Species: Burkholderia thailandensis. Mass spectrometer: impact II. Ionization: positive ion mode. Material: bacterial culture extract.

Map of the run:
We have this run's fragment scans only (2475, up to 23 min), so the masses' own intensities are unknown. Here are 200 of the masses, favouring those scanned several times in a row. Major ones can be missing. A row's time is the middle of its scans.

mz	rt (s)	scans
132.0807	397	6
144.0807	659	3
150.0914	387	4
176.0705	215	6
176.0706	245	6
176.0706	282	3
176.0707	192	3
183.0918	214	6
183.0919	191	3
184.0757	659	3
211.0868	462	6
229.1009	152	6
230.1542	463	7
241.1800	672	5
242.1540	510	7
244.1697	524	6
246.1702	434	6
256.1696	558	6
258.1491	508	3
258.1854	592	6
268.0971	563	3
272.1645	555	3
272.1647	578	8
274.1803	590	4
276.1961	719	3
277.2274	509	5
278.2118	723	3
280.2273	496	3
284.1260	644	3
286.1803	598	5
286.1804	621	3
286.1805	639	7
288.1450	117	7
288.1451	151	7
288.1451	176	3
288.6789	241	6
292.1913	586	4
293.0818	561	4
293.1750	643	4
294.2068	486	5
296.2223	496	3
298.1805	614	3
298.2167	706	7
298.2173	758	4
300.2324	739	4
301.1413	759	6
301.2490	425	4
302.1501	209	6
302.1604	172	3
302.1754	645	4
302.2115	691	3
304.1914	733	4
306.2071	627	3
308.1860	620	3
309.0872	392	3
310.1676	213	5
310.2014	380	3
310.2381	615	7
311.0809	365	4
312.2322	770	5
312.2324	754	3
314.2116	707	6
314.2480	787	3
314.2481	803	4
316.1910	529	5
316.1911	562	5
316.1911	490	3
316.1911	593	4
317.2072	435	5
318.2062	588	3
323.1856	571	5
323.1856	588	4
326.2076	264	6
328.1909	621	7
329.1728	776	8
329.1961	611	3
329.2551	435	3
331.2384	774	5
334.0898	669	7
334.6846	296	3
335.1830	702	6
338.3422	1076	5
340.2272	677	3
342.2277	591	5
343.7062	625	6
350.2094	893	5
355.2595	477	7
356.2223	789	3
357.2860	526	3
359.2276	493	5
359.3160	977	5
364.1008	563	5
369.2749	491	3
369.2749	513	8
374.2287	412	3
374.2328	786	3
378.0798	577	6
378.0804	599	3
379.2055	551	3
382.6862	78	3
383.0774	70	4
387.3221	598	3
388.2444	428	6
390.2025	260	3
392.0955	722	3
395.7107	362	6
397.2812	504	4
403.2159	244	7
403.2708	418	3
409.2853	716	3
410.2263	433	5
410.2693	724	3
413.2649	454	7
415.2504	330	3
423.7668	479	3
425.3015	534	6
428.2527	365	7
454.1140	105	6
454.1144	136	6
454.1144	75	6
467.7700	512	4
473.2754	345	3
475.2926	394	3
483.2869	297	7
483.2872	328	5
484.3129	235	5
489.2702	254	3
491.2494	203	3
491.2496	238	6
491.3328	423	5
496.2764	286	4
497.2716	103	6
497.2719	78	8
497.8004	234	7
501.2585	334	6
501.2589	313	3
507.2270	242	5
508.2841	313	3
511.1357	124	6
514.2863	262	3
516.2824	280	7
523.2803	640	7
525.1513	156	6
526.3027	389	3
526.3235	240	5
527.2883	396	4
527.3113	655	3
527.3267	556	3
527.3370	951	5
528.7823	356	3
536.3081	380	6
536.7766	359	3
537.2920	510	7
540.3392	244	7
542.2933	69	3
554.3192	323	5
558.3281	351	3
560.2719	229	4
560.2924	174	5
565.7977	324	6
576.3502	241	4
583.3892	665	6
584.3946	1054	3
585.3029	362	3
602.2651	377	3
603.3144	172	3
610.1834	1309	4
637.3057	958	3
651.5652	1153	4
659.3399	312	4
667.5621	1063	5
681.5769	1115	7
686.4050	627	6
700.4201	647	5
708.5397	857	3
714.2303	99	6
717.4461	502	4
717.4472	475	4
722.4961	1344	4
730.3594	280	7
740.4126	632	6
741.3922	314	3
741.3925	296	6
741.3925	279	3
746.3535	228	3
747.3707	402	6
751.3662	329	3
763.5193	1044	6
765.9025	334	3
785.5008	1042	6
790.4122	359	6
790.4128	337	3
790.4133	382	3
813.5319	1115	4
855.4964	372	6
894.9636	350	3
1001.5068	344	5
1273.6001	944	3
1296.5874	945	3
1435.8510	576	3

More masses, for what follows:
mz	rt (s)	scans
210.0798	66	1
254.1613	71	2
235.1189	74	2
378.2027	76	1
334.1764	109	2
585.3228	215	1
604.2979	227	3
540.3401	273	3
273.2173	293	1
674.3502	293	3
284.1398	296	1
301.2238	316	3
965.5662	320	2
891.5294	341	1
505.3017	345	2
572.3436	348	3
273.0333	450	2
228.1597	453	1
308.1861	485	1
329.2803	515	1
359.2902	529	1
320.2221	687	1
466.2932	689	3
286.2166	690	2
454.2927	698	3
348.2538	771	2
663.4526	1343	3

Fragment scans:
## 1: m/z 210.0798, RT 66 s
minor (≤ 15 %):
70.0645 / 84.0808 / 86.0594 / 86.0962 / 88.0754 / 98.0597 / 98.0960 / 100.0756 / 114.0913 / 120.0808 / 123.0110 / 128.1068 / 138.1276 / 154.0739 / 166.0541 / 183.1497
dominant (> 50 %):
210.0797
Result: [M+H]+ of C7H15NO4S: 3[N-Morpholino]propane sulfonic acid, O=S(=O)(O)CCCN1CCOCC1. Confidence 0.92. Class: Oxazinanes.
Peaks: 70.0645 C4H8N+; 84.0808 C5H10N+; 86.0594 C4H8NO+ (piece *N1CCOCC1); 86.0962 C5H12N+; 88.0754 C4H10NO+ (piece *N1CCOCC1); 98.0597 C5H8NO+; 98.0960 C6H12N+; 100.0756 C5H10NO+ methylene-morpholinium; 114.0913 C6H12NO+ (piece *CCN1CCOCC1); 123.0110 C3H7O3S+ loss of C4H9NO; 128.1068 C7H14NO+ (piece *CCCN1CCOCC1); 166.0541 C5H12NO3S+ loss of C2H4O; 210.0797 C7H16NO4S+ (precursor)
Structure candidates for C7H15NO4S [M+H]+, most likely first: 3[N-Morpholino]propane sulfonic acid, O=S(=O)(O)CCCN1CCOCC1 (92%); not listed (8%)

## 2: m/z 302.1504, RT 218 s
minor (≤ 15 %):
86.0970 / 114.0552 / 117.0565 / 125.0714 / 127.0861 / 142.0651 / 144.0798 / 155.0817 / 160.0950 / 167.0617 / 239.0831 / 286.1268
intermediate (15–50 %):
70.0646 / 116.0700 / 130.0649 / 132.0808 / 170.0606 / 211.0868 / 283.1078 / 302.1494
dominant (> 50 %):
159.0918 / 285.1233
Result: Level 3: C16H19N3O3 | [M+H]+ | trp-pro or isomer | NC(Cc1c[nH]c2ccccc12)C(=O)N1CCCC1C(=O)O. Compound class: Organic acids and derivatives / Carboxylic acids and derivatives.
Peaks: 132.0808 C9H10N+; 159.0918 C10H11N2+; 170.0606 C11H8NO+; 285.1233 C16H17N2O3+ loss of NH3; 302.1494 C16H20N3O3+ (precursor)

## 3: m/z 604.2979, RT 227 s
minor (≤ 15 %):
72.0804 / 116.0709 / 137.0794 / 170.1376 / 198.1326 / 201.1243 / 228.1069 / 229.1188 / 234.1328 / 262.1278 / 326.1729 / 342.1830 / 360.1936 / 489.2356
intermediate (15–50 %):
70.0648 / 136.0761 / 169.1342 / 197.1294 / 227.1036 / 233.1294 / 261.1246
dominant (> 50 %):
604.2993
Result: [M+H]+ of C29H41N5O9; probably beta-casochemotide-1, CC(C)C(NC(=O)C1CCCN1C(=O)C(N)Cc1ccc(O)cc1)C(=O)NC(CCC(=O)O)C(=O)N1CCCC1C(=O)O or a near isomer. Confidence 0.77. Class: Polypeptides.
Peaks: 70.0648 C4H8N+; 72.0804 C4H10N+; 116.0709 C5H10NO2+; 136.0761 C8H10NO+; 169.1342 C9H17N2O+; 197.1294 C10H17N2O2+; 201.1243 C9H17N2O3+; 227.1036 C10H15N2O4+; 229.1188 C10H17N2O4+; 233.1294 C13H17N2O2+; 342.1830 C21H26O4+•; 604.2993 C29H42N5O9+ (precursor)

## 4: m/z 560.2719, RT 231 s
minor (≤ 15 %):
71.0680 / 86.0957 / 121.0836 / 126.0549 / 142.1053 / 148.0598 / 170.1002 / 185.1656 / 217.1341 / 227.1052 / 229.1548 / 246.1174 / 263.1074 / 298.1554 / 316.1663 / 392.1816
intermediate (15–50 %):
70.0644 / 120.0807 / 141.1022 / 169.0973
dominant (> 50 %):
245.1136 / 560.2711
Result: [M+H]+ of C27H37N5O8; probably CC(N)C(=O)N1CCCC1C(=O)NC(Cc1ccccc1)C(=O)N1CCCC1C(=O)NC(CCC(=O)O)C(=O)O or a near isomer. Confidence 0.76. Class: Polypeptides.
Peaks: 70.0644 C4H8N+; 86.0957 C5H12N+; 120.0807 C8H10N+; 141.1022 C7H13N2O+; 169.0973 C8H13N2O2+; 217.1341 C13H17N2O+; 245.1136 C10H17N2O5+; 298.1554 C17H20N3O2+; 316.1663 C17H22N3O3+; 392.1816 C19H26N3O6+; 560.2711 C27H38N5O8+ (precursor)

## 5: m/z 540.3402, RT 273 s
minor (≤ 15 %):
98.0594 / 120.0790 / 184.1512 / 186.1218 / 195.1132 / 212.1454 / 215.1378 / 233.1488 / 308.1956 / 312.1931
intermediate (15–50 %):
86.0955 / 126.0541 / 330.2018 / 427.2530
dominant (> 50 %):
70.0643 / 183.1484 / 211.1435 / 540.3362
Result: [M+H]+ of C26H45N5O7; a weak lead is CCC(C)C(N)C(=O)N1CCCC1C(=O)N1CCCC1C(=O)NC(CC(C)C)C(=O)NC(C(=O)O)C(C)O or something close to it. Confidence 0.52. Class: Polypeptides.
Peaks: 70.0643 C4H8N+; 86.0955 C5H12N+; 98.0594 C5H8NO+; 126.0541 C6H8NO2+; 183.1484 C10H19N2O+; 195.1132 C10H15N2O2+; 211.1435 C11H19N2O2+; 233.1488 C10H21N2O4+; 312.1931 C17H28O5+•; 330.2018 C15H28N3O5+; 540.3362 C26H46N5O7+ (precursor)
Structure candidates for C26H45N5O7 [M+H]+, most likely first: CCC(C)C(N)C(=O)N1CCCC1C(=O)N1CCCC1C(=O)NC(CC(C)C)C(=O)NC(C(=O)O)C(C)O (15%); CCC(C)C(N)C(=O)N1CCCC1C(=O)N1CCCC1C(=O)NC(C(=O)NC(C(=O)O)C(C)O)C(C)CC (in silico) (3%); CC(C)CC(N)C(=O)N1CCCC1C(=O)N1CCCC1C(=O)NC(CC(C)C)C(=O)NC(C(=O)O)C(C)O (in silico) (3%); not listed (79%)

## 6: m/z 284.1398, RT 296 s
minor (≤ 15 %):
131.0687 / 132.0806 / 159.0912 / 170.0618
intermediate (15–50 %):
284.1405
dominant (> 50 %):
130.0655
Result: [M+H]+, C16H17N3O2, O=C1NC(Cc2c[nH]c3ccccc23)C(=O)N2CCCC12, cyclo(L-Trp-L-Pro) [level 2]. Belongs to Organic acids and derivatives > Carboxylic acids and derivatives.
Peaks: 130.0655 C9H8N+ indolylmethyl (quinolinium); 132.0806 C9H10N+ (piece *Cc1c[nH]c2ccccc12); 159.0912 C10H11N2+ tryptophan immonium; 284.1405 C16H18N3O2+ (precursor)

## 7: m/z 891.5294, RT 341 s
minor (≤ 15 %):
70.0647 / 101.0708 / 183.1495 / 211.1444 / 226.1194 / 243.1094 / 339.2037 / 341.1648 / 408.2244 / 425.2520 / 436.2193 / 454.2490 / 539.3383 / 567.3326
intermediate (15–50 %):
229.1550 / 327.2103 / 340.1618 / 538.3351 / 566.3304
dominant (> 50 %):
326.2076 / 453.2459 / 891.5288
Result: [M+H]+ of C42H70N10O11; a weak lead is CCC(C)C(NC(=O)C(CC(N)=O)NC(=O)C(CCC(N)=O)NC(=O)C1CCCN1C(=O)C(N)CC(C)C)C(=O)N1CCCC1C(=O)N1CCCC1C(=O)NC(CC(C)C)C(=O)O or something close to it. Confidence 0.52.
Peaks: 70.0647 C4H8N+; 101.0708 C4H9N2O+; 183.1495 C10H19N2O+; 211.1444 C11H19N2O2+; 226.1194 C10H16N3O3+; 229.1550 C11H21N2O3+; 326.2076 C16H28N3O4+; 891.5288 C42H71N10O11+ (precursor)
Structure candidates for C42H70N10O11 [M+H]+, most likely first: CCC(C)C(NC(=O)C(CC(N)=O)NC(=O)C(CCC(N)=O)NC(=O)C1CCCN1C(=O)C(N)CC(C)C)C(=O)N1CCCC1C(=O)N1CCCC1C(=O)NC(CC(C)C)C(=O)O (14%); not listed (86%)

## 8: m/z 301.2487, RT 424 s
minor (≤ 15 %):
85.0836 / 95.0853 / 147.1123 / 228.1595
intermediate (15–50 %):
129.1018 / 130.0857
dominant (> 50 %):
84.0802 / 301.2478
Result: C16H32N2O3, seen as [M+H]+. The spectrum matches Lys-C10:0, CCCCCCCCCC(=O)NC(CCCCN)C(=O)O (MSI level 2). The isomer C10:0 N-Acyl Lysine (CCCCCCCCCC(=O)NCCCCC(N)C(=O)O) fits about as well.
Peaks: 84.0802 C5H10N+; 95.0853 C7H11+; 129.1018 C6H13N2O+; 130.0857 C6H12NO2+; 147.1123 C6H15N2O2+; 301.2478 C16H33N2O3+ (precursor)

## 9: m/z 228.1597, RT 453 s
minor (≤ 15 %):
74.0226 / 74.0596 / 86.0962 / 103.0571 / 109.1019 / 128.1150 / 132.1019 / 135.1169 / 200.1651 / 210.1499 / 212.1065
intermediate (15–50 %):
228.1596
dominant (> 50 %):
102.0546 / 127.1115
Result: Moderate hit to C8-homoserine lactone, CCCCCCCC(=O)NC1CCOC1=O; C12H21NO3 as [M+H]+. The formula is firmer than the structure. Compound class: Organic acids and derivatives / Carboxylic acids and derivatives.
Peaks: 102.0546 C4H8NO2+; 109.1019 C8H13+; 127.1115 C8H15O+; 200.1651 C11H22NO2+ loss of CO; 228.1596 C12H22NO3+ (precursor)

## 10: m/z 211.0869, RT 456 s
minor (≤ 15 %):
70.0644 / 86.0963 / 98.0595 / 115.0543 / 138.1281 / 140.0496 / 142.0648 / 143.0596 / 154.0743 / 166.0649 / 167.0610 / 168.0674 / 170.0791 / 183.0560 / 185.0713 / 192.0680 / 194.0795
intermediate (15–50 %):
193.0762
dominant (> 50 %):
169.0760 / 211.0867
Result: Putatively 1-acetyl beta carboline (C13H10N2O, [M+H]+): CC(=O)c1nccc2c1[nH]c1ccccc12. Belongs to Alkaloids and derivatives > Harmala alkaloids.
Peaks: 166.0649 C12H8N+ loss of CH3NO; 167.0610 C11H7N2+ loss of C2H4O; 169.0760 C11H9N2+ loss of C2H2O; 185.0713 C11H9N2O+ loss of C2H2; 193.0762 C13H9N2+ loss of H2O; 211.0867 C13H11N2O+ (precursor)

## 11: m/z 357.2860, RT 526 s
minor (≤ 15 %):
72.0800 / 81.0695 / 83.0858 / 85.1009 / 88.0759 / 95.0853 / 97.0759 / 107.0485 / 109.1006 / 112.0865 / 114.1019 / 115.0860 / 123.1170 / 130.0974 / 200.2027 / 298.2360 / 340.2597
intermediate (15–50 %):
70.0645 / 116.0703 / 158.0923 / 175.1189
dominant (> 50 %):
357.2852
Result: Level 2: Arg-C12:0 | C18H36N4O3 | [M+H]+ | NC(N)=NCCCC(NC(=O)CCCCCCCCCCC)C(=O)O Chain isomers are possible. Compound class: Organic acids and derivatives / Carboxylic acids and derivatives.
Peaks: 70.0645 C4H8N+; 72.0800 C4H10N+; 81.0695 C6H9+; 83.0858 C6H11+; 85.1009 C6H13+; 88.0759 C4H10NO+; 95.0853 C7H11+; 97.0759 C5H9N2+; 109.1006 C8H13+; 112.0865 C5H10N3+; 114.1019 C5H12N3+; 115.0860 C5H11N2O+; 116.0703 C5H10NO2+; 123.1170 C9H15+; 130.0974 C5H12N3O+; 158.0923 C6H12N3O2+; 175.1189 C6H15N4O2+; 340.2597 C18H34N3O3+ loss of NH3; 357.2852 C18H37N4O3+ (precursor)

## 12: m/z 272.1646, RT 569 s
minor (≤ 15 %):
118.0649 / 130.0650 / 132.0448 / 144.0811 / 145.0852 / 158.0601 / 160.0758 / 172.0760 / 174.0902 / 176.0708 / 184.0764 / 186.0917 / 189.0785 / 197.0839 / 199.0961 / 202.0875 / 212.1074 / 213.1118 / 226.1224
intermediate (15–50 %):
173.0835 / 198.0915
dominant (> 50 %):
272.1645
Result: [M+H]+, C17H21NO2, CCCCC=CCc1c(C)c(O)c2ccccc2[n+]1[O-], HMHQ-N-oxide:db [level 2].
Peaks: 118.0649 C8H8N+; 130.0650 C9H8N+; 132.0448 C8H6NO+; 144.0811 C10H10N+; 158.0601 C10H8NO+; 160.0758 C10H10NO+; 172.0760 C11H10NO+; 173.0835 C11H11NO+•; 176.0708 C10H10NO2+ (piece *c1c(C)c(O)c2ccccc2[n+]1[O-]); 184.0764 C12H10NO+ loss of C5H12O; 186.0917 C12H12NO+ loss of C5H10O; 197.0839 C13H11NO+•; 198.0915 C13H12NO+ loss of C4H10O; 212.1074 C14H14NO+ loss of C3H8O; 226.1224 C15H16NO+ loss of C2H6O; 272.1645 C17H22NO2+ (precursor)

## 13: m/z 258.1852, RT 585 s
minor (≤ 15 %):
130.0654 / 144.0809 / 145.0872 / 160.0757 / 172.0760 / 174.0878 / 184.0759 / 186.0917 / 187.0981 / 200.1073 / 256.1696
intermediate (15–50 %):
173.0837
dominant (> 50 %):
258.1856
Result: Likely HMHQ, CCCCCCCc1[nH]c2ccccc2c(=O)c1C (C17H23NO, [M+H]+). Confidence 0.83. Class: Quinolines and derivatives.
Peaks: 144.0809 C10H10N+; 173.0837 C11H11NO+•; 186.0917 C12H12NO+ (piece *CCc1[nH]c2ccccc2c(=O)c1C); 258.1856 C17H24NO+ (precursor)
Structure candidates for C17H23NO [M+H]+, most likely first: HMHQ, CCCCCCCc1[nH]c2ccccc2c(=O)c1C (83%); not listed (17%)

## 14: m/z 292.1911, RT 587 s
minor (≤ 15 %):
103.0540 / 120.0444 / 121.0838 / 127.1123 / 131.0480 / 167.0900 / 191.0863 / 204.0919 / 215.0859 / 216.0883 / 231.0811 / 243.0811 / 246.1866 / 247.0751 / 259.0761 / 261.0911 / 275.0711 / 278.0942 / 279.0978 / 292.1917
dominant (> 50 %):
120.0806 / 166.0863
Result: [M+H]+ of C17H25NO3; best candidate, uncertain: Phe-C8:0, CCCCCCCC(=O)NC(Cc1ccccc1)C(=O)O. Confidence 0.68. Class: Carboxylic acids and derivatives.
Peaks: 103.0540 C8H7+; 120.0806 C8H10N+; 166.0863 C9H12NO2+; 292.1917 C17H26NO3+ (precursor)
Structure candidates for C17H25NO3 [M+H]+, most likely first: Phe-C8:0, CCCCCCCC(=O)NC(Cc1ccccc1)C(=O)O (68%); not listed (32%)

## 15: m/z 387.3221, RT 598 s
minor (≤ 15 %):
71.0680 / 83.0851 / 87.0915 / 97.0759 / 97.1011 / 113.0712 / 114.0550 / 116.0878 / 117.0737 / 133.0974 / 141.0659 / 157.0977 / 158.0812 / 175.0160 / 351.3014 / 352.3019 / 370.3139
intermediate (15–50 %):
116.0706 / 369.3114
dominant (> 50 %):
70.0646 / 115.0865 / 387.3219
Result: Tentative: 3-hydroxyhexadecanoyl ornithine (C21H42N2O4, [M+H]+), C(CCN)C(NC(=O)CC(O)CCCCCCCCCCCCC)C(=O)O, or a close isomer. Alternative with the same formula: (3-hydroxypentadecanoyl)lysine.
Peaks: 70.0646 C4H8N+; 83.0851 C6H11+; 97.1011 C7H13+; 113.0712 C5H9N2O+; 114.0550 C5H8NO2+; 115.0865 C5H11N2O+; 116.0706 C5H10NO2+; 133.0974 C5H13N2O2+; 351.3014 C21H39N2O2+ loss of 2 H2O; 369.3114 C21H41N2O3+ loss of H2O; 387.3219 C21H43N2O4+ (precursor)

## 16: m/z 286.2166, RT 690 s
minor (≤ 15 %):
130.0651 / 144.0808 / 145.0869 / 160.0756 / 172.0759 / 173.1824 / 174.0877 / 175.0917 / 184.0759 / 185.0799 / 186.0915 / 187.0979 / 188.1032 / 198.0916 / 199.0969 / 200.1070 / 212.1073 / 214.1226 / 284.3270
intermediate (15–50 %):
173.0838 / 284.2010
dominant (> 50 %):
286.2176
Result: Likely HMNQ, CCCCCCCCCc1[nH]c2ccccc2c(=O)c1C (C19H27NO, [M+H]+).

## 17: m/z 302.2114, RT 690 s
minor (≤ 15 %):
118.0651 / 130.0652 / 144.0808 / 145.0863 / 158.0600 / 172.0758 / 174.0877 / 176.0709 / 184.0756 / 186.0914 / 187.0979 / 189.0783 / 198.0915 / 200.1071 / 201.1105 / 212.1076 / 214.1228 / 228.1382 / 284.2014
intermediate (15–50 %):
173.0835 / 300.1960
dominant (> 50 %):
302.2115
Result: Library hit: c1cccc2c(O)c(C)c(CCCCCCCCC)[n+]([O-])c12; C19H27NO2; [M+H]+.
Peaks: 118.0651 C8H8N+; 130.0652 C9H8N+; 144.0808 C10H10N+; 158.0600 C10H8NO+; 172.0758 C11H10NO+; 173.0835 C11H11NO+•; 176.0709 C10H10NO2+ (piece *c1c(C)c(O)c2ccccc2[n+]1[O-]); 186.0914 C12H12NO+; 200.1071 C13H14NO+; 214.1228 C14H16NO+ loss of C5H12O; 228.1382 C15H18NO+ loss of C4H10O; 284.2014 C19H26NO+ loss of H2O; 302.2115 C19H28NO2+ (precursor)

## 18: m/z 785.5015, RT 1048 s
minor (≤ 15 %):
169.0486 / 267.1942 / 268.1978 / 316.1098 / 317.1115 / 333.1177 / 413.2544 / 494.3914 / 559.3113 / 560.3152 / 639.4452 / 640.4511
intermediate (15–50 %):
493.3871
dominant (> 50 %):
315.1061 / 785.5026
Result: [M+Na]+ of C40H74O13; probably CCCCCCCCCCCC(CC(=O)O)OC(=O)CC(CCCCCCCCCCC)OC1OC(C)C(O)C(O)C1OC1OC(C)C(O)C(O)C1O or a near isomer. Confidence 0.72. Class: Fatty Acyls.
Peaks: 169.0486 C8H9O4+; 315.1061 C12H20NaO8+; 333.1177 C14H21O9+; 413.2544 C22H37O7+; 559.3113 C28H47O11+; 639.4452 C34H64NaO9+; 785.5026 C40H74NaO13+ (precursor)

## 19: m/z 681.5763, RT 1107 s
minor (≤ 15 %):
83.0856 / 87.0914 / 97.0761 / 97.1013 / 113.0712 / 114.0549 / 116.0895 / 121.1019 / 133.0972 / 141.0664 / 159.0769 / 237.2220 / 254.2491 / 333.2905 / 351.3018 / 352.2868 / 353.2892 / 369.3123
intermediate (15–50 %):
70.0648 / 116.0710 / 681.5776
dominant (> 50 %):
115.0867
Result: [M+H]+ of C40H76N2O6; a weak lead is CCCCCCCCCCCCCC(CC(=O)NC(CCCN)C(=O)O)OC(=O)CC(O)CCCCCCCC1CC1CCCCCC or something close to it. Confidence 0.53. Class: Carboxylic acids and derivatives.
Peaks: 70.0648 C4H8N+; 115.0867 C5H11N2O+; 116.0710 C5H10NO2+; 133.0972 C5H13N2O2+; 159.0769 C6H11N2O3+; 351.3018 C21H39N2O2+; 352.2868 C24H36N2+•; 681.5776 C40H77N2O6+ (precursor)

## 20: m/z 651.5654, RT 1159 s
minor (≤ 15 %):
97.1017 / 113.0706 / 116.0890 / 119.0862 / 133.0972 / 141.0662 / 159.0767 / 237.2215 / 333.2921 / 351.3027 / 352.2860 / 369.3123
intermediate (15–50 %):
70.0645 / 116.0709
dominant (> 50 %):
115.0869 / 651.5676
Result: [M+H]+ of C39H74N2O5; a weak lead is CCCCCCCCC=CCCCCCCCCCCCC(=O)OC(CCCCC)CCCCCC(=O)NC(CCCN)C(=O)O or something close to it. Confidence 0.52. Class: Carboxylic acids and derivatives.
Peaks: 70.0645 C4H8N+; 115.0869 C5H11N2O+; 116.0709 C5H10NO2+; 133.0972 C5H13N2O2+; 369.3123 C21H41N2O3+; 651.5676 C39H75N2O5+ (precursor)

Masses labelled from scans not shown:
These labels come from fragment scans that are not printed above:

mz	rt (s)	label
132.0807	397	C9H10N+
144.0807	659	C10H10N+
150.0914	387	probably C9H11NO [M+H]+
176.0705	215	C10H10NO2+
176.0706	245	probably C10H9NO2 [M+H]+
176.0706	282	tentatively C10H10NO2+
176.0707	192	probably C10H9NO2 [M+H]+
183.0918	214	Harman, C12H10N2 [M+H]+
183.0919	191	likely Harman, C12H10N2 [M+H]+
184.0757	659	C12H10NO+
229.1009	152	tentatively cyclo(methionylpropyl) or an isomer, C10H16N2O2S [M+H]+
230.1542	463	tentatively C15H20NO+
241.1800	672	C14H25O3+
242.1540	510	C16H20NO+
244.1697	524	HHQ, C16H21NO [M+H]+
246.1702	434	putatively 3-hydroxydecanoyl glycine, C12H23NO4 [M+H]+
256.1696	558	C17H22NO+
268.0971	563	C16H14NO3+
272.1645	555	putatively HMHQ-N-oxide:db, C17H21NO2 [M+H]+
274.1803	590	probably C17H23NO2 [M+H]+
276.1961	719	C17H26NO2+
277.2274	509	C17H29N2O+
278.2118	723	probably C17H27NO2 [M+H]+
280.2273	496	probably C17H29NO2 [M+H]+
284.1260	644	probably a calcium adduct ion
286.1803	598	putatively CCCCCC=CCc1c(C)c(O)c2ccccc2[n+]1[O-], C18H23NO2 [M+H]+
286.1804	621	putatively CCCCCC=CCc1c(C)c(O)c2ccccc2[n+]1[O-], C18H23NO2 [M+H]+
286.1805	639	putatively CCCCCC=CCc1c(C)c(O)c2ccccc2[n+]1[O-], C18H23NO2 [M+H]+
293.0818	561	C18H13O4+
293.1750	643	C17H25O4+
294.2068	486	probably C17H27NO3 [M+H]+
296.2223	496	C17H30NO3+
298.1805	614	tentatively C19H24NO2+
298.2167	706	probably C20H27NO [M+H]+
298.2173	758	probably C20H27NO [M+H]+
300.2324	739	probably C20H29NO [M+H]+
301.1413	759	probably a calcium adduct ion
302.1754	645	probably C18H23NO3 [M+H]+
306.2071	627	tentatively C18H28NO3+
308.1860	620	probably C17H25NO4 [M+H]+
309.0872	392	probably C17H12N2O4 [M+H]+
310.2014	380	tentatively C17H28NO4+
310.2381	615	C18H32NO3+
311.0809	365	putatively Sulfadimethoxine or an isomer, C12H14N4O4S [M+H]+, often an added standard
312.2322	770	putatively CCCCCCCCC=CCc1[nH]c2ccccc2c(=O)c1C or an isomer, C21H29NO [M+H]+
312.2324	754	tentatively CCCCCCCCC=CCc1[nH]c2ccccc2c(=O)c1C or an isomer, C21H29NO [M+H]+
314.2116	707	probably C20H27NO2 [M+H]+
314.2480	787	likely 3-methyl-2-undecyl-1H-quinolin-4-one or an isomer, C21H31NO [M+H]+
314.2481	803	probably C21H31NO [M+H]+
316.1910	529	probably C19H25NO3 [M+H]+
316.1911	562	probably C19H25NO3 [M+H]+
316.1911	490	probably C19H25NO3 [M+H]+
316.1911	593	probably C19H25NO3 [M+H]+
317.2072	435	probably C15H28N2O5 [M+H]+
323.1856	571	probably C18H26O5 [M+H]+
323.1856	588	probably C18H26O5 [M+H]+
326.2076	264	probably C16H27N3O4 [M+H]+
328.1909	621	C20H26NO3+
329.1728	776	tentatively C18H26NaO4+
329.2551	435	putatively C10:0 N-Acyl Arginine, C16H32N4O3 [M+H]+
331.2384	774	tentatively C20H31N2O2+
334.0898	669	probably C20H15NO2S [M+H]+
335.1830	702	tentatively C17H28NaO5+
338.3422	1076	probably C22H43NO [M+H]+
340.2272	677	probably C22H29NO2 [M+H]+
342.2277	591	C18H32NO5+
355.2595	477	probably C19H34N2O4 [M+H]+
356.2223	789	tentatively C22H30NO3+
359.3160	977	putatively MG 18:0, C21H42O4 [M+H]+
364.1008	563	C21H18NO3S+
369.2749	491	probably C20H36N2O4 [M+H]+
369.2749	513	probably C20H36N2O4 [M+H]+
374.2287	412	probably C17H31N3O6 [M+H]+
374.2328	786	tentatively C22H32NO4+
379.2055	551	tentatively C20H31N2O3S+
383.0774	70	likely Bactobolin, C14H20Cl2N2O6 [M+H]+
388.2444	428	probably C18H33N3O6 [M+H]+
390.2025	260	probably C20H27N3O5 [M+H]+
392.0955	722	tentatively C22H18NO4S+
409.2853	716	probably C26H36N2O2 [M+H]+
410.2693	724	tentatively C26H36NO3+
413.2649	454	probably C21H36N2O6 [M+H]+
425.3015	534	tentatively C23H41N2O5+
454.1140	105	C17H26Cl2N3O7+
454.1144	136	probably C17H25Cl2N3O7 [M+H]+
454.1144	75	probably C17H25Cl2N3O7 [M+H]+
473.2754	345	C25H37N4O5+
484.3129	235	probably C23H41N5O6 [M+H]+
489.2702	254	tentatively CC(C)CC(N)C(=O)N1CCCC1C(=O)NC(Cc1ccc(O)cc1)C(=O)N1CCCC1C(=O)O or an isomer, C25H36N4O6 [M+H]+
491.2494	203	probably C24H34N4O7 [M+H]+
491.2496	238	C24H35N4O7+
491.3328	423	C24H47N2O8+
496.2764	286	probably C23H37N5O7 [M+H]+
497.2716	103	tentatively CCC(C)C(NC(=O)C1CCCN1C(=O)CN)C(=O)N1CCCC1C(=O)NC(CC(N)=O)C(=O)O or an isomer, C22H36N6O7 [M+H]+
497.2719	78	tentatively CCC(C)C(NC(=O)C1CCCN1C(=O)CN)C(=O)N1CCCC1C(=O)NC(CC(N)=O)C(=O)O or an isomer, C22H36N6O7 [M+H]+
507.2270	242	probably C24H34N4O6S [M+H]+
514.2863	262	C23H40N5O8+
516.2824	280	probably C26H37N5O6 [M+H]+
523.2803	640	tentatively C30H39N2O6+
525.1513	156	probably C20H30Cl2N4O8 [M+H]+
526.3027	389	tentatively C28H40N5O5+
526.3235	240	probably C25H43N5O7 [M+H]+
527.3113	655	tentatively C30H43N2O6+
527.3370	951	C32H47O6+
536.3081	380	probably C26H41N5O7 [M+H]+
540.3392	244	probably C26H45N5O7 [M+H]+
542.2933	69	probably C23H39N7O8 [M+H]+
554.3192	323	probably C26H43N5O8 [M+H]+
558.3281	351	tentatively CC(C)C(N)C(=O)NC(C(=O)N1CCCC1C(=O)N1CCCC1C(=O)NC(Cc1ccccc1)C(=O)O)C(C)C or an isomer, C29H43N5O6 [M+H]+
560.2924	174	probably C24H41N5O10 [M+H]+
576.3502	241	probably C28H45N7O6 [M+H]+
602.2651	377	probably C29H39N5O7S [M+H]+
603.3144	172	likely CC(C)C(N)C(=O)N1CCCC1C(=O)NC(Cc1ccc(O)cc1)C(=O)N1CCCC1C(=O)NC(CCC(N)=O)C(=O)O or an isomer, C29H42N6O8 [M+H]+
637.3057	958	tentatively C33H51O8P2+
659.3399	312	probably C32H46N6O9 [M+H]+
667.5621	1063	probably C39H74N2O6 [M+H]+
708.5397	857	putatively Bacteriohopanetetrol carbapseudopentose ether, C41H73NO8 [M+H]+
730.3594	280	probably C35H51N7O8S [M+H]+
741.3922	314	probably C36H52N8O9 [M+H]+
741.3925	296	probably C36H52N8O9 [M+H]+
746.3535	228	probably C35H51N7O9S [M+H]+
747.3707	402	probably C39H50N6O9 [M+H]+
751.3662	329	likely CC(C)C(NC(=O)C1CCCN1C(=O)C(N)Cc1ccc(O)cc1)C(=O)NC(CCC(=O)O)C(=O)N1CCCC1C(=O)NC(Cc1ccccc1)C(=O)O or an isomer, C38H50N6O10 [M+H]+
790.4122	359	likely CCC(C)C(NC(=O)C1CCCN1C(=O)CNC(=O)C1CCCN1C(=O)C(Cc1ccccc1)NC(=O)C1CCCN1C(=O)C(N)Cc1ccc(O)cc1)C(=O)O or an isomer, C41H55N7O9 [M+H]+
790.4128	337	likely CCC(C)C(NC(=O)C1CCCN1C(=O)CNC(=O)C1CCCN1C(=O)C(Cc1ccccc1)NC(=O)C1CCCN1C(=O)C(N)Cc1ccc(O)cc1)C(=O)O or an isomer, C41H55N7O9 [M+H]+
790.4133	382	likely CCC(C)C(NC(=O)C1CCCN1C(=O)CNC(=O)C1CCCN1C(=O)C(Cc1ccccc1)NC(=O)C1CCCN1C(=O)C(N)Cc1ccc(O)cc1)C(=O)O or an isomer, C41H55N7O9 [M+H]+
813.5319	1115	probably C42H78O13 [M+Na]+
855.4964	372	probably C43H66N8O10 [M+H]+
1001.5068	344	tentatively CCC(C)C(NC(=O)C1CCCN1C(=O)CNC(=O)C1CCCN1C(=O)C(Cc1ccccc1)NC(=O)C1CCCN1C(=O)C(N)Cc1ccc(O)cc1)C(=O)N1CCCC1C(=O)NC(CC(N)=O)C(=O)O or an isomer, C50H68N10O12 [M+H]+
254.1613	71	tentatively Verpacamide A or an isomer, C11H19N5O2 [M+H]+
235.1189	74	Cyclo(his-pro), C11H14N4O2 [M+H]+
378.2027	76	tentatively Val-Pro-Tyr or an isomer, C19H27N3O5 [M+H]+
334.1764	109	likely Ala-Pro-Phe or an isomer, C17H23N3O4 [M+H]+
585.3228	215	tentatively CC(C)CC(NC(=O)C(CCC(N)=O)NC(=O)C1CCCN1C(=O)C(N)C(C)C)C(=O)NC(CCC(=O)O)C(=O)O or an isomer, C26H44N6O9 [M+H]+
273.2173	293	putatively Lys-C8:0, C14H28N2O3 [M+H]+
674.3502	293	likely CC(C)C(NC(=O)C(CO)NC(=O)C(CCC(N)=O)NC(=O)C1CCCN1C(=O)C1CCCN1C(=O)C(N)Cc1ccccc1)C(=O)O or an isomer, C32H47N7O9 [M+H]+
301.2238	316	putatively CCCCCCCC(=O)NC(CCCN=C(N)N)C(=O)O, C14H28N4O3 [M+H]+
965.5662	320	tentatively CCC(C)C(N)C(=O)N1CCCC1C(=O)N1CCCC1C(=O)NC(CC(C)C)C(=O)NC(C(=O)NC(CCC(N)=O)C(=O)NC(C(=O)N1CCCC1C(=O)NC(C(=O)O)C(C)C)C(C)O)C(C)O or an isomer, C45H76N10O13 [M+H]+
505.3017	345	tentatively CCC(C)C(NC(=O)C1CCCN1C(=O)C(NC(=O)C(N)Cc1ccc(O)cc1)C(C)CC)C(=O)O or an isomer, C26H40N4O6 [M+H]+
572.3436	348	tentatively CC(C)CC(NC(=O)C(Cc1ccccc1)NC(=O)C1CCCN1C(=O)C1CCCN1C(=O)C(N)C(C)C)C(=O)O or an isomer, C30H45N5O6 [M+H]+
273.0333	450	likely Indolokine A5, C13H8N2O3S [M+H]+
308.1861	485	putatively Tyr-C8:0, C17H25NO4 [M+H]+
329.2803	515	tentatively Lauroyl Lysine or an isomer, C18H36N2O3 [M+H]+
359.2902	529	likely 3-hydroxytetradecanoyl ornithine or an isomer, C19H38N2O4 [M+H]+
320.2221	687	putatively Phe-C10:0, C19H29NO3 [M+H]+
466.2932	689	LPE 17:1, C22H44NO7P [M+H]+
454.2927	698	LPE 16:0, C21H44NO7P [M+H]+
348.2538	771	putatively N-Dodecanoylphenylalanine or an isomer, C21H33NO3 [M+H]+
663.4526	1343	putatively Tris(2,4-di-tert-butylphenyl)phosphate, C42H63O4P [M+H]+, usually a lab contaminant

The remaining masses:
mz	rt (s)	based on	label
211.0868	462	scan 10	putatively 1-acetyl beta carboline, C13H10N2O [M+H]+
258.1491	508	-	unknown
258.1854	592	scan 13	likely HMHQ, C17H23NO [M+H]+
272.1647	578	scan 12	putatively HMHQ-N-oxide:db, C17H21NO2 [M+H]+
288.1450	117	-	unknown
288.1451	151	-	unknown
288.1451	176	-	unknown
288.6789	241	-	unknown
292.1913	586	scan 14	tentatively Phe-C8:0, C17H25NO3 [M+H]+
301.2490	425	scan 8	putatively Lys-C10:0 or an isomer, C16H32N2O3 [M+H]+
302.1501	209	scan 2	tentatively trp-pro or an isomer, C16H19N3O3 [M+H]+
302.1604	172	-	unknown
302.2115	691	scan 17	putatively CCCCCCCCCc1c(C)c(O)c2ccccc2[n+]1[O-], C19H27NO2 [M+H]+
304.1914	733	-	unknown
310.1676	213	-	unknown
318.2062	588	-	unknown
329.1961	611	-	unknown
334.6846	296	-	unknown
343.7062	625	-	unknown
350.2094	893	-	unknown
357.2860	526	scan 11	putatively Arg-C12:0 or an isomer, C18H36N4O3 [M+H]+
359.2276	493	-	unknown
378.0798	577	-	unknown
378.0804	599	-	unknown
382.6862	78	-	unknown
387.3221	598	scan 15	tentatively 3-hydroxyhexadecanoyl ornithine or an isomer, C21H42N2O4 [M+H]+
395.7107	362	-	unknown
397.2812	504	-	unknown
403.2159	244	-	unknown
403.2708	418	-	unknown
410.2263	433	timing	probably [M+Na]+ of the molecule that gives 388.2444 (C18H33N3O6)
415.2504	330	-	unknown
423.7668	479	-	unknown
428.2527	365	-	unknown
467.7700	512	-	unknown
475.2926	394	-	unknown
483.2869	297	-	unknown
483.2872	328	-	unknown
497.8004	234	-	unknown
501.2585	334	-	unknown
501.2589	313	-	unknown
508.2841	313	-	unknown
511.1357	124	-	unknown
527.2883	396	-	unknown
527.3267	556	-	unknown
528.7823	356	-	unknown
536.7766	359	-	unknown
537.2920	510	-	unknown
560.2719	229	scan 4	likely CC(N)C(=O)N1CCCC1C(=O)NC(Cc1ccccc1)C(=O)N1CCCC1C(=O)NC(CCC(=O)O)C(=O)O or an isomer, C27H37N5O8 [M+H]+
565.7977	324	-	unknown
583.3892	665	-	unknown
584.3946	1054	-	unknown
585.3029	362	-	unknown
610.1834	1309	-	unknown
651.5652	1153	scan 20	tentatively CCCCCCCCC=CCCCCCCCCCCCC(=O)OC(CCCCC)CCCCCC(=O)NC(CCCN)C(=O)O or an isomer, C39H74N2O5 [M+H]+
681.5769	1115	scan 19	tentatively CCCCCCCCCCCCCC(CC(=O)NC(CCCN)C(=O)O)OC(=O)CC(O)CCCCCCCC1CC1CCCCCC or an isomer, C40H76N2O6 [M+H]+
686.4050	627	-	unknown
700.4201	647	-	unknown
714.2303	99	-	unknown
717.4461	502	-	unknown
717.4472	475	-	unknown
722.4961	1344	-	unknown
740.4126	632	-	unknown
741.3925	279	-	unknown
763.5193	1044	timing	probably [M+H]+ of the molecule that gives 785.5008 (C40H74O13)
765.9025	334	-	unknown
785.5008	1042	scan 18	likely CCCCCCCCCCCC(CC(=O)O)OC(=O)CC(CCCCCCCCCCC)OC1OC(C)C(O)C(O)C1OC1OC(C)C(O)C(O)C1O or an isomer, C40H74O13 [M+Na]+
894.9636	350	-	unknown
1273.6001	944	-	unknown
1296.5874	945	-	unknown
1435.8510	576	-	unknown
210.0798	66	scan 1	3[N-Morpholino]propane sulfonic acid, C7H15NO4S [M+H]+, usually a lab contaminant
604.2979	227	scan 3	likely beta-casochemotide-1 or an isomer, C29H41N5O9 [M+H]+
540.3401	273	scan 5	tentatively CCC(C)C(N)C(=O)N1CCCC1C(=O)N1CCCC1C(=O)NC(CC(C)C)C(=O)NC(C(=O)O)C(C)O or an isomer, C26H45N5O7 [M+H]+
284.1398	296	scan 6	putatively cyclo(L-Trp-L-Pro), C16H17N3O2 [M+H]+
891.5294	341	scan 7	tentatively CCC(C)C(NC(=O)C(CC(N)=O)NC(=O)C(CCC(N)=O)NC(=O)C1CCCN1C(=O)C(N)CC(C)C)C(=O)N1CCCC1C(=O)N1CCCC1C(=O)NC(CC(C)C)C(=O)O or an isomer, C42H70N10O11 [M+H]+
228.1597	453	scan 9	tentatively C8-homoserine lactone or an isomer, C12H21NO3 [M+H]+
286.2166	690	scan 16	likely HMNQ, C19H27NO [M+H]+

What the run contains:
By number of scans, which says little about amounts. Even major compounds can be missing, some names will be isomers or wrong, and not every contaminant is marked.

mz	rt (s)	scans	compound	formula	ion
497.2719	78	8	tentatively CCC(C)C(NC(=O)C1CCCN1C(=O)CN)C(=O)N1CCCC1C(=O)NC(CC(N)=O)C(=O)O or an isomer	C22H36N6O7	[M+H]+
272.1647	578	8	putatively HMHQ-N-oxide:db	C17H21NO2	[M+H]+
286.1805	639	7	putatively CCCCCC=CCc1c(C)c(O)c2ccccc2[n+]1[O-]	C18H23NO2	[M+H]+
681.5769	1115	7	tentatively CCCCCCCCCCCCCC(CC(=O)NC(CCCN)C(=O)O)OC(=O)CC(O)CCCCCCCC1CC1CCCCCC or an isomer	C40H76N2O6	[M+H]+
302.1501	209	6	tentatively trp-pro or an isomer	C16H19N3O3	[M+H]+
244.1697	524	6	HHQ	C16H21NO	[M+H]+
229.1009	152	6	tentatively cyclo(methionylpropyl) or an isomer	C10H16N2O2S	[M+H]+
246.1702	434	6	putatively 3-hydroxydecanoyl glycine	C12H23NO4	[M+H]+
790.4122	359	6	likely CCC(C)C(NC(=O)C1CCCN1C(=O)CNC(=O)C1CCCN1C(=O)C(Cc1ccccc1)NC(=O)C1CCCN1C(=O)C(N)Cc1ccc(O)cc1)C(=O)O or an isomer	C41H55N7O9	[M+H]+
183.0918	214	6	Harman	C12H10N2	[M+H]+
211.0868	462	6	putatively 1-acetyl beta carboline	C13H10N2O	[M+H]+
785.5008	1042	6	likely CCCCCCCCCCCC(CC(=O)O)OC(=O)CC(CCCCCCCCCCC)OC1OC(C)C(O)C(O)C1OC1OC(C)C(O)C(O)C1O or an isomer	C40H74O13	[M+Na]+
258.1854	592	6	likely HMHQ	C17H23NO	[M+H]+
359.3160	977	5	putatively MG 18:0	C21H42O4	[M+H]+
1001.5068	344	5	tentatively CCC(C)C(NC(=O)C1CCCN1C(=O)CNC(=O)C1CCCN1C(=O)C(Cc1ccccc1)NC(=O)C1CCCN1C(=O)C(N)Cc1ccc(O)cc1)C(=O)N1CCCC1C(=O)NC(CC(N)=O)C(=O)O or an isomer	C50H68N10O12	[M+H]+
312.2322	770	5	putatively CCCCCCCCC=CCc1[nH]c2ccccc2c(=O)c1C or an isomer	C21H29NO	[M+H]+
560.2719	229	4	likely CC(N)C(=O)N1CCCC1C(=O)NC(Cc1ccccc1)C(=O)N1CCCC1C(=O)NC(CCC(=O)O)C(=O)O or an isomer	C27H37N5O8	[M+H]+
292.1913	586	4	tentatively Phe-C8:0	C17H25NO3	[M+H]+
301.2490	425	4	putatively Lys-C10:0 or an isomer	C16H32N2O3	[M+H]+
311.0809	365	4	putatively Sulfadimethoxine or an isomer, often an added standard	C12H14N4O4S	[M+H]+
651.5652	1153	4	tentatively CCCCCCCCC=CCCCCCCCCCCCC(=O)OC(CCCCC)CCCCCC(=O)NC(CCCN)C(=O)O or an isomer	C39H74N2O5	[M+H]+
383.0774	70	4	likely Bactobolin	C14H20Cl2N2O6	[M+H]+
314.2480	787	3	likely 3-methyl-2-undecyl-1H-quinolin-4-one or an isomer	C21H31NO	[M+H]+
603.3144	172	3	likely CC(C)C(N)C(=O)N1CCCC1C(=O)NC(Cc1ccc(O)cc1)C(=O)N1CCCC1C(=O)NC(CCC(N)=O)C(=O)O or an isomer	C29H42N6O8	[M+H]+
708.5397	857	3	putatively Bacteriohopanetetrol carbapseudopentose ether	C41H73NO8	[M+H]+
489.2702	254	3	tentatively CC(C)CC(N)C(=O)N1CCCC1C(=O)NC(Cc1ccc(O)cc1)C(=O)N1CCCC1C(=O)O or an isomer	C25H36N4O6	[M+H]+
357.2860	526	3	putatively Arg-C12:0 or an isomer	C18H36N4O3	[M+H]+
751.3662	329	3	likely CC(C)C(NC(=O)C1CCCN1C(=O)C(N)Cc1ccc(O)cc1)C(=O)NC(CCC(=O)O)C(=O)N1CCCC1C(=O)NC(Cc1ccccc1)C(=O)O or an isomer	C38H50N6O10	[M+H]+
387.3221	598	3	tentatively 3-hydroxyhexadecanoyl ornithine or an isomer	C21H42N2O4	[M+H]+
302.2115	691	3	putatively CCCCCCCCCc1c(C)c(O)c2ccccc2[n+]1[O-]	C19H27NO2	[M+H]+
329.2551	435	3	putatively C10:0 N-Acyl Arginine	C16H32N4O3	[M+H]+
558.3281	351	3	tentatively CC(C)C(N)C(=O)NC(C(=O)N1CCCC1C(=O)N1CCCC1C(=O)NC(Cc1ccccc1)C(=O)O)C(C)C or an isomer	C29H43N5O6	[M+H]+
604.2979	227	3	likely beta-casochemotide-1 or an isomer	C29H41N5O9	[M+H]+
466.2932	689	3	LPE 17:1	C22H44NO7P	[M+H]+
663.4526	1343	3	putatively Tris(2,4-di-tert-butylphenyl)phosphate, usually a lab contaminant	C42H63O4P	[M+H]+
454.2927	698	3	LPE 16:0	C21H44NO7P	[M+H]+
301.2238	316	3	putatively CCCCCCCC(=O)NC(CCCN=C(N)N)C(=O)O	C14H28N4O3	[M+H]+
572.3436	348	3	tentatively CC(C)CC(NC(=O)C(Cc1ccccc1)NC(=O)C1CCCN1C(=O)C1CCCN1C(=O)C(N)C(C)C)C(=O)O or an isomer	C30H45N5O6	[M+H]+
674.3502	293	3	likely CC(C)C(NC(=O)C(CO)NC(=O)C(CCC(N)=O)NC(=O)C1CCCN1C(=O)C1CCCN1C(=O)C(N)Cc1ccccc1)C(=O)O or an isomer	C32H47N7O9	[M+H]+
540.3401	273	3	tentatively CCC(C)C(N)C(=O)N1CCCC1C(=O)N1CCCC1C(=O)NC(CC(C)C)C(=O)NC(C(=O)O)C(C)O or an isomer	C26H45N5O7	[M+H]+
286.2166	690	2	likely HMNQ	C19H27NO	[M+H]+
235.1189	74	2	Cyclo(his-pro)	C11H14N4O2	[M+H]+
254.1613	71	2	tentatively Verpacamide A or an isomer	C11H19N5O2	[M+H]+
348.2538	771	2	putatively N-Dodecanoylphenylalanine or an isomer	C21H33NO3	[M+H]+
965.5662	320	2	tentatively CCC(C)C(N)C(=O)N1CCCC1C(=O)N1CCCC1C(=O)NC(CC(C)C)C(=O)NC(C(=O)NC(CCC(N)=O)C(=O)NC(C(=O)N1CCCC1C(=O)NC(C(=O)O)C(C)C)C(C)O)C(C)O or an isomer	C45H76N10O13	[M+H]+
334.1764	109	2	likely Ala-Pro-Phe or an isomer	C17H23N3O4	[M+H]+
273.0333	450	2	likely Indolokine A5	C13H8N2O3S	[M+H]+
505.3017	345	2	tentatively CCC(C)C(NC(=O)C1CCCN1C(=O)C(NC(=O)C(N)Cc1ccc(O)cc1)C(C)CC)C(=O)O or an isomer	C26H40N4O6	[M+H]+
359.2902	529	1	likely 3-hydroxytetradecanoyl ornithine or an isomer	C19H38N2O4	[M+H]+
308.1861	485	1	putatively Tyr-C8:0	C17H25NO4	[M+H]+
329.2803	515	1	tentatively Lauroyl Lysine or an isomer	C18H36N2O3	[M+H]+
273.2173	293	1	putatively Lys-C8:0	C14H28N2O3	[M+H]+
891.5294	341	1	tentatively CCC(C)C(NC(=O)C(CC(N)=O)NC(=O)C(CCC(N)=O)NC(=O)C1CCCN1C(=O)C(N)CC(C)C)C(=O)N1CCCC1C(=O)N1CCCC1C(=O)NC(CC(C)C)C(=O)O or an isomer	C42H70N10O11	[M+H]+
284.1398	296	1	putatively cyclo(L-Trp-L-Pro)	C16H17N3O2	[M+H]+
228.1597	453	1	tentatively C8-homoserine lactone or an isomer	C12H21NO3	[M+H]+
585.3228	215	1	tentatively CC(C)CC(NC(=O)C(CCC(N)=O)NC(=O)C1CCCN1C(=O)C(N)C(C)C)C(=O)NC(CCC(=O)O)C(=O)O or an isomer	C26H44N6O9	[M+H]+
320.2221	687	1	putatively Phe-C10:0	C19H29NO3	[M+H]+
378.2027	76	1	tentatively Val-Pro-Tyr or an isomer	C19H27N3O5	[M+H]+
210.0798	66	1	3[N-Morpholino]propane sulfonic acid, usually a lab contaminant	C7H15NO4S	[M+H]+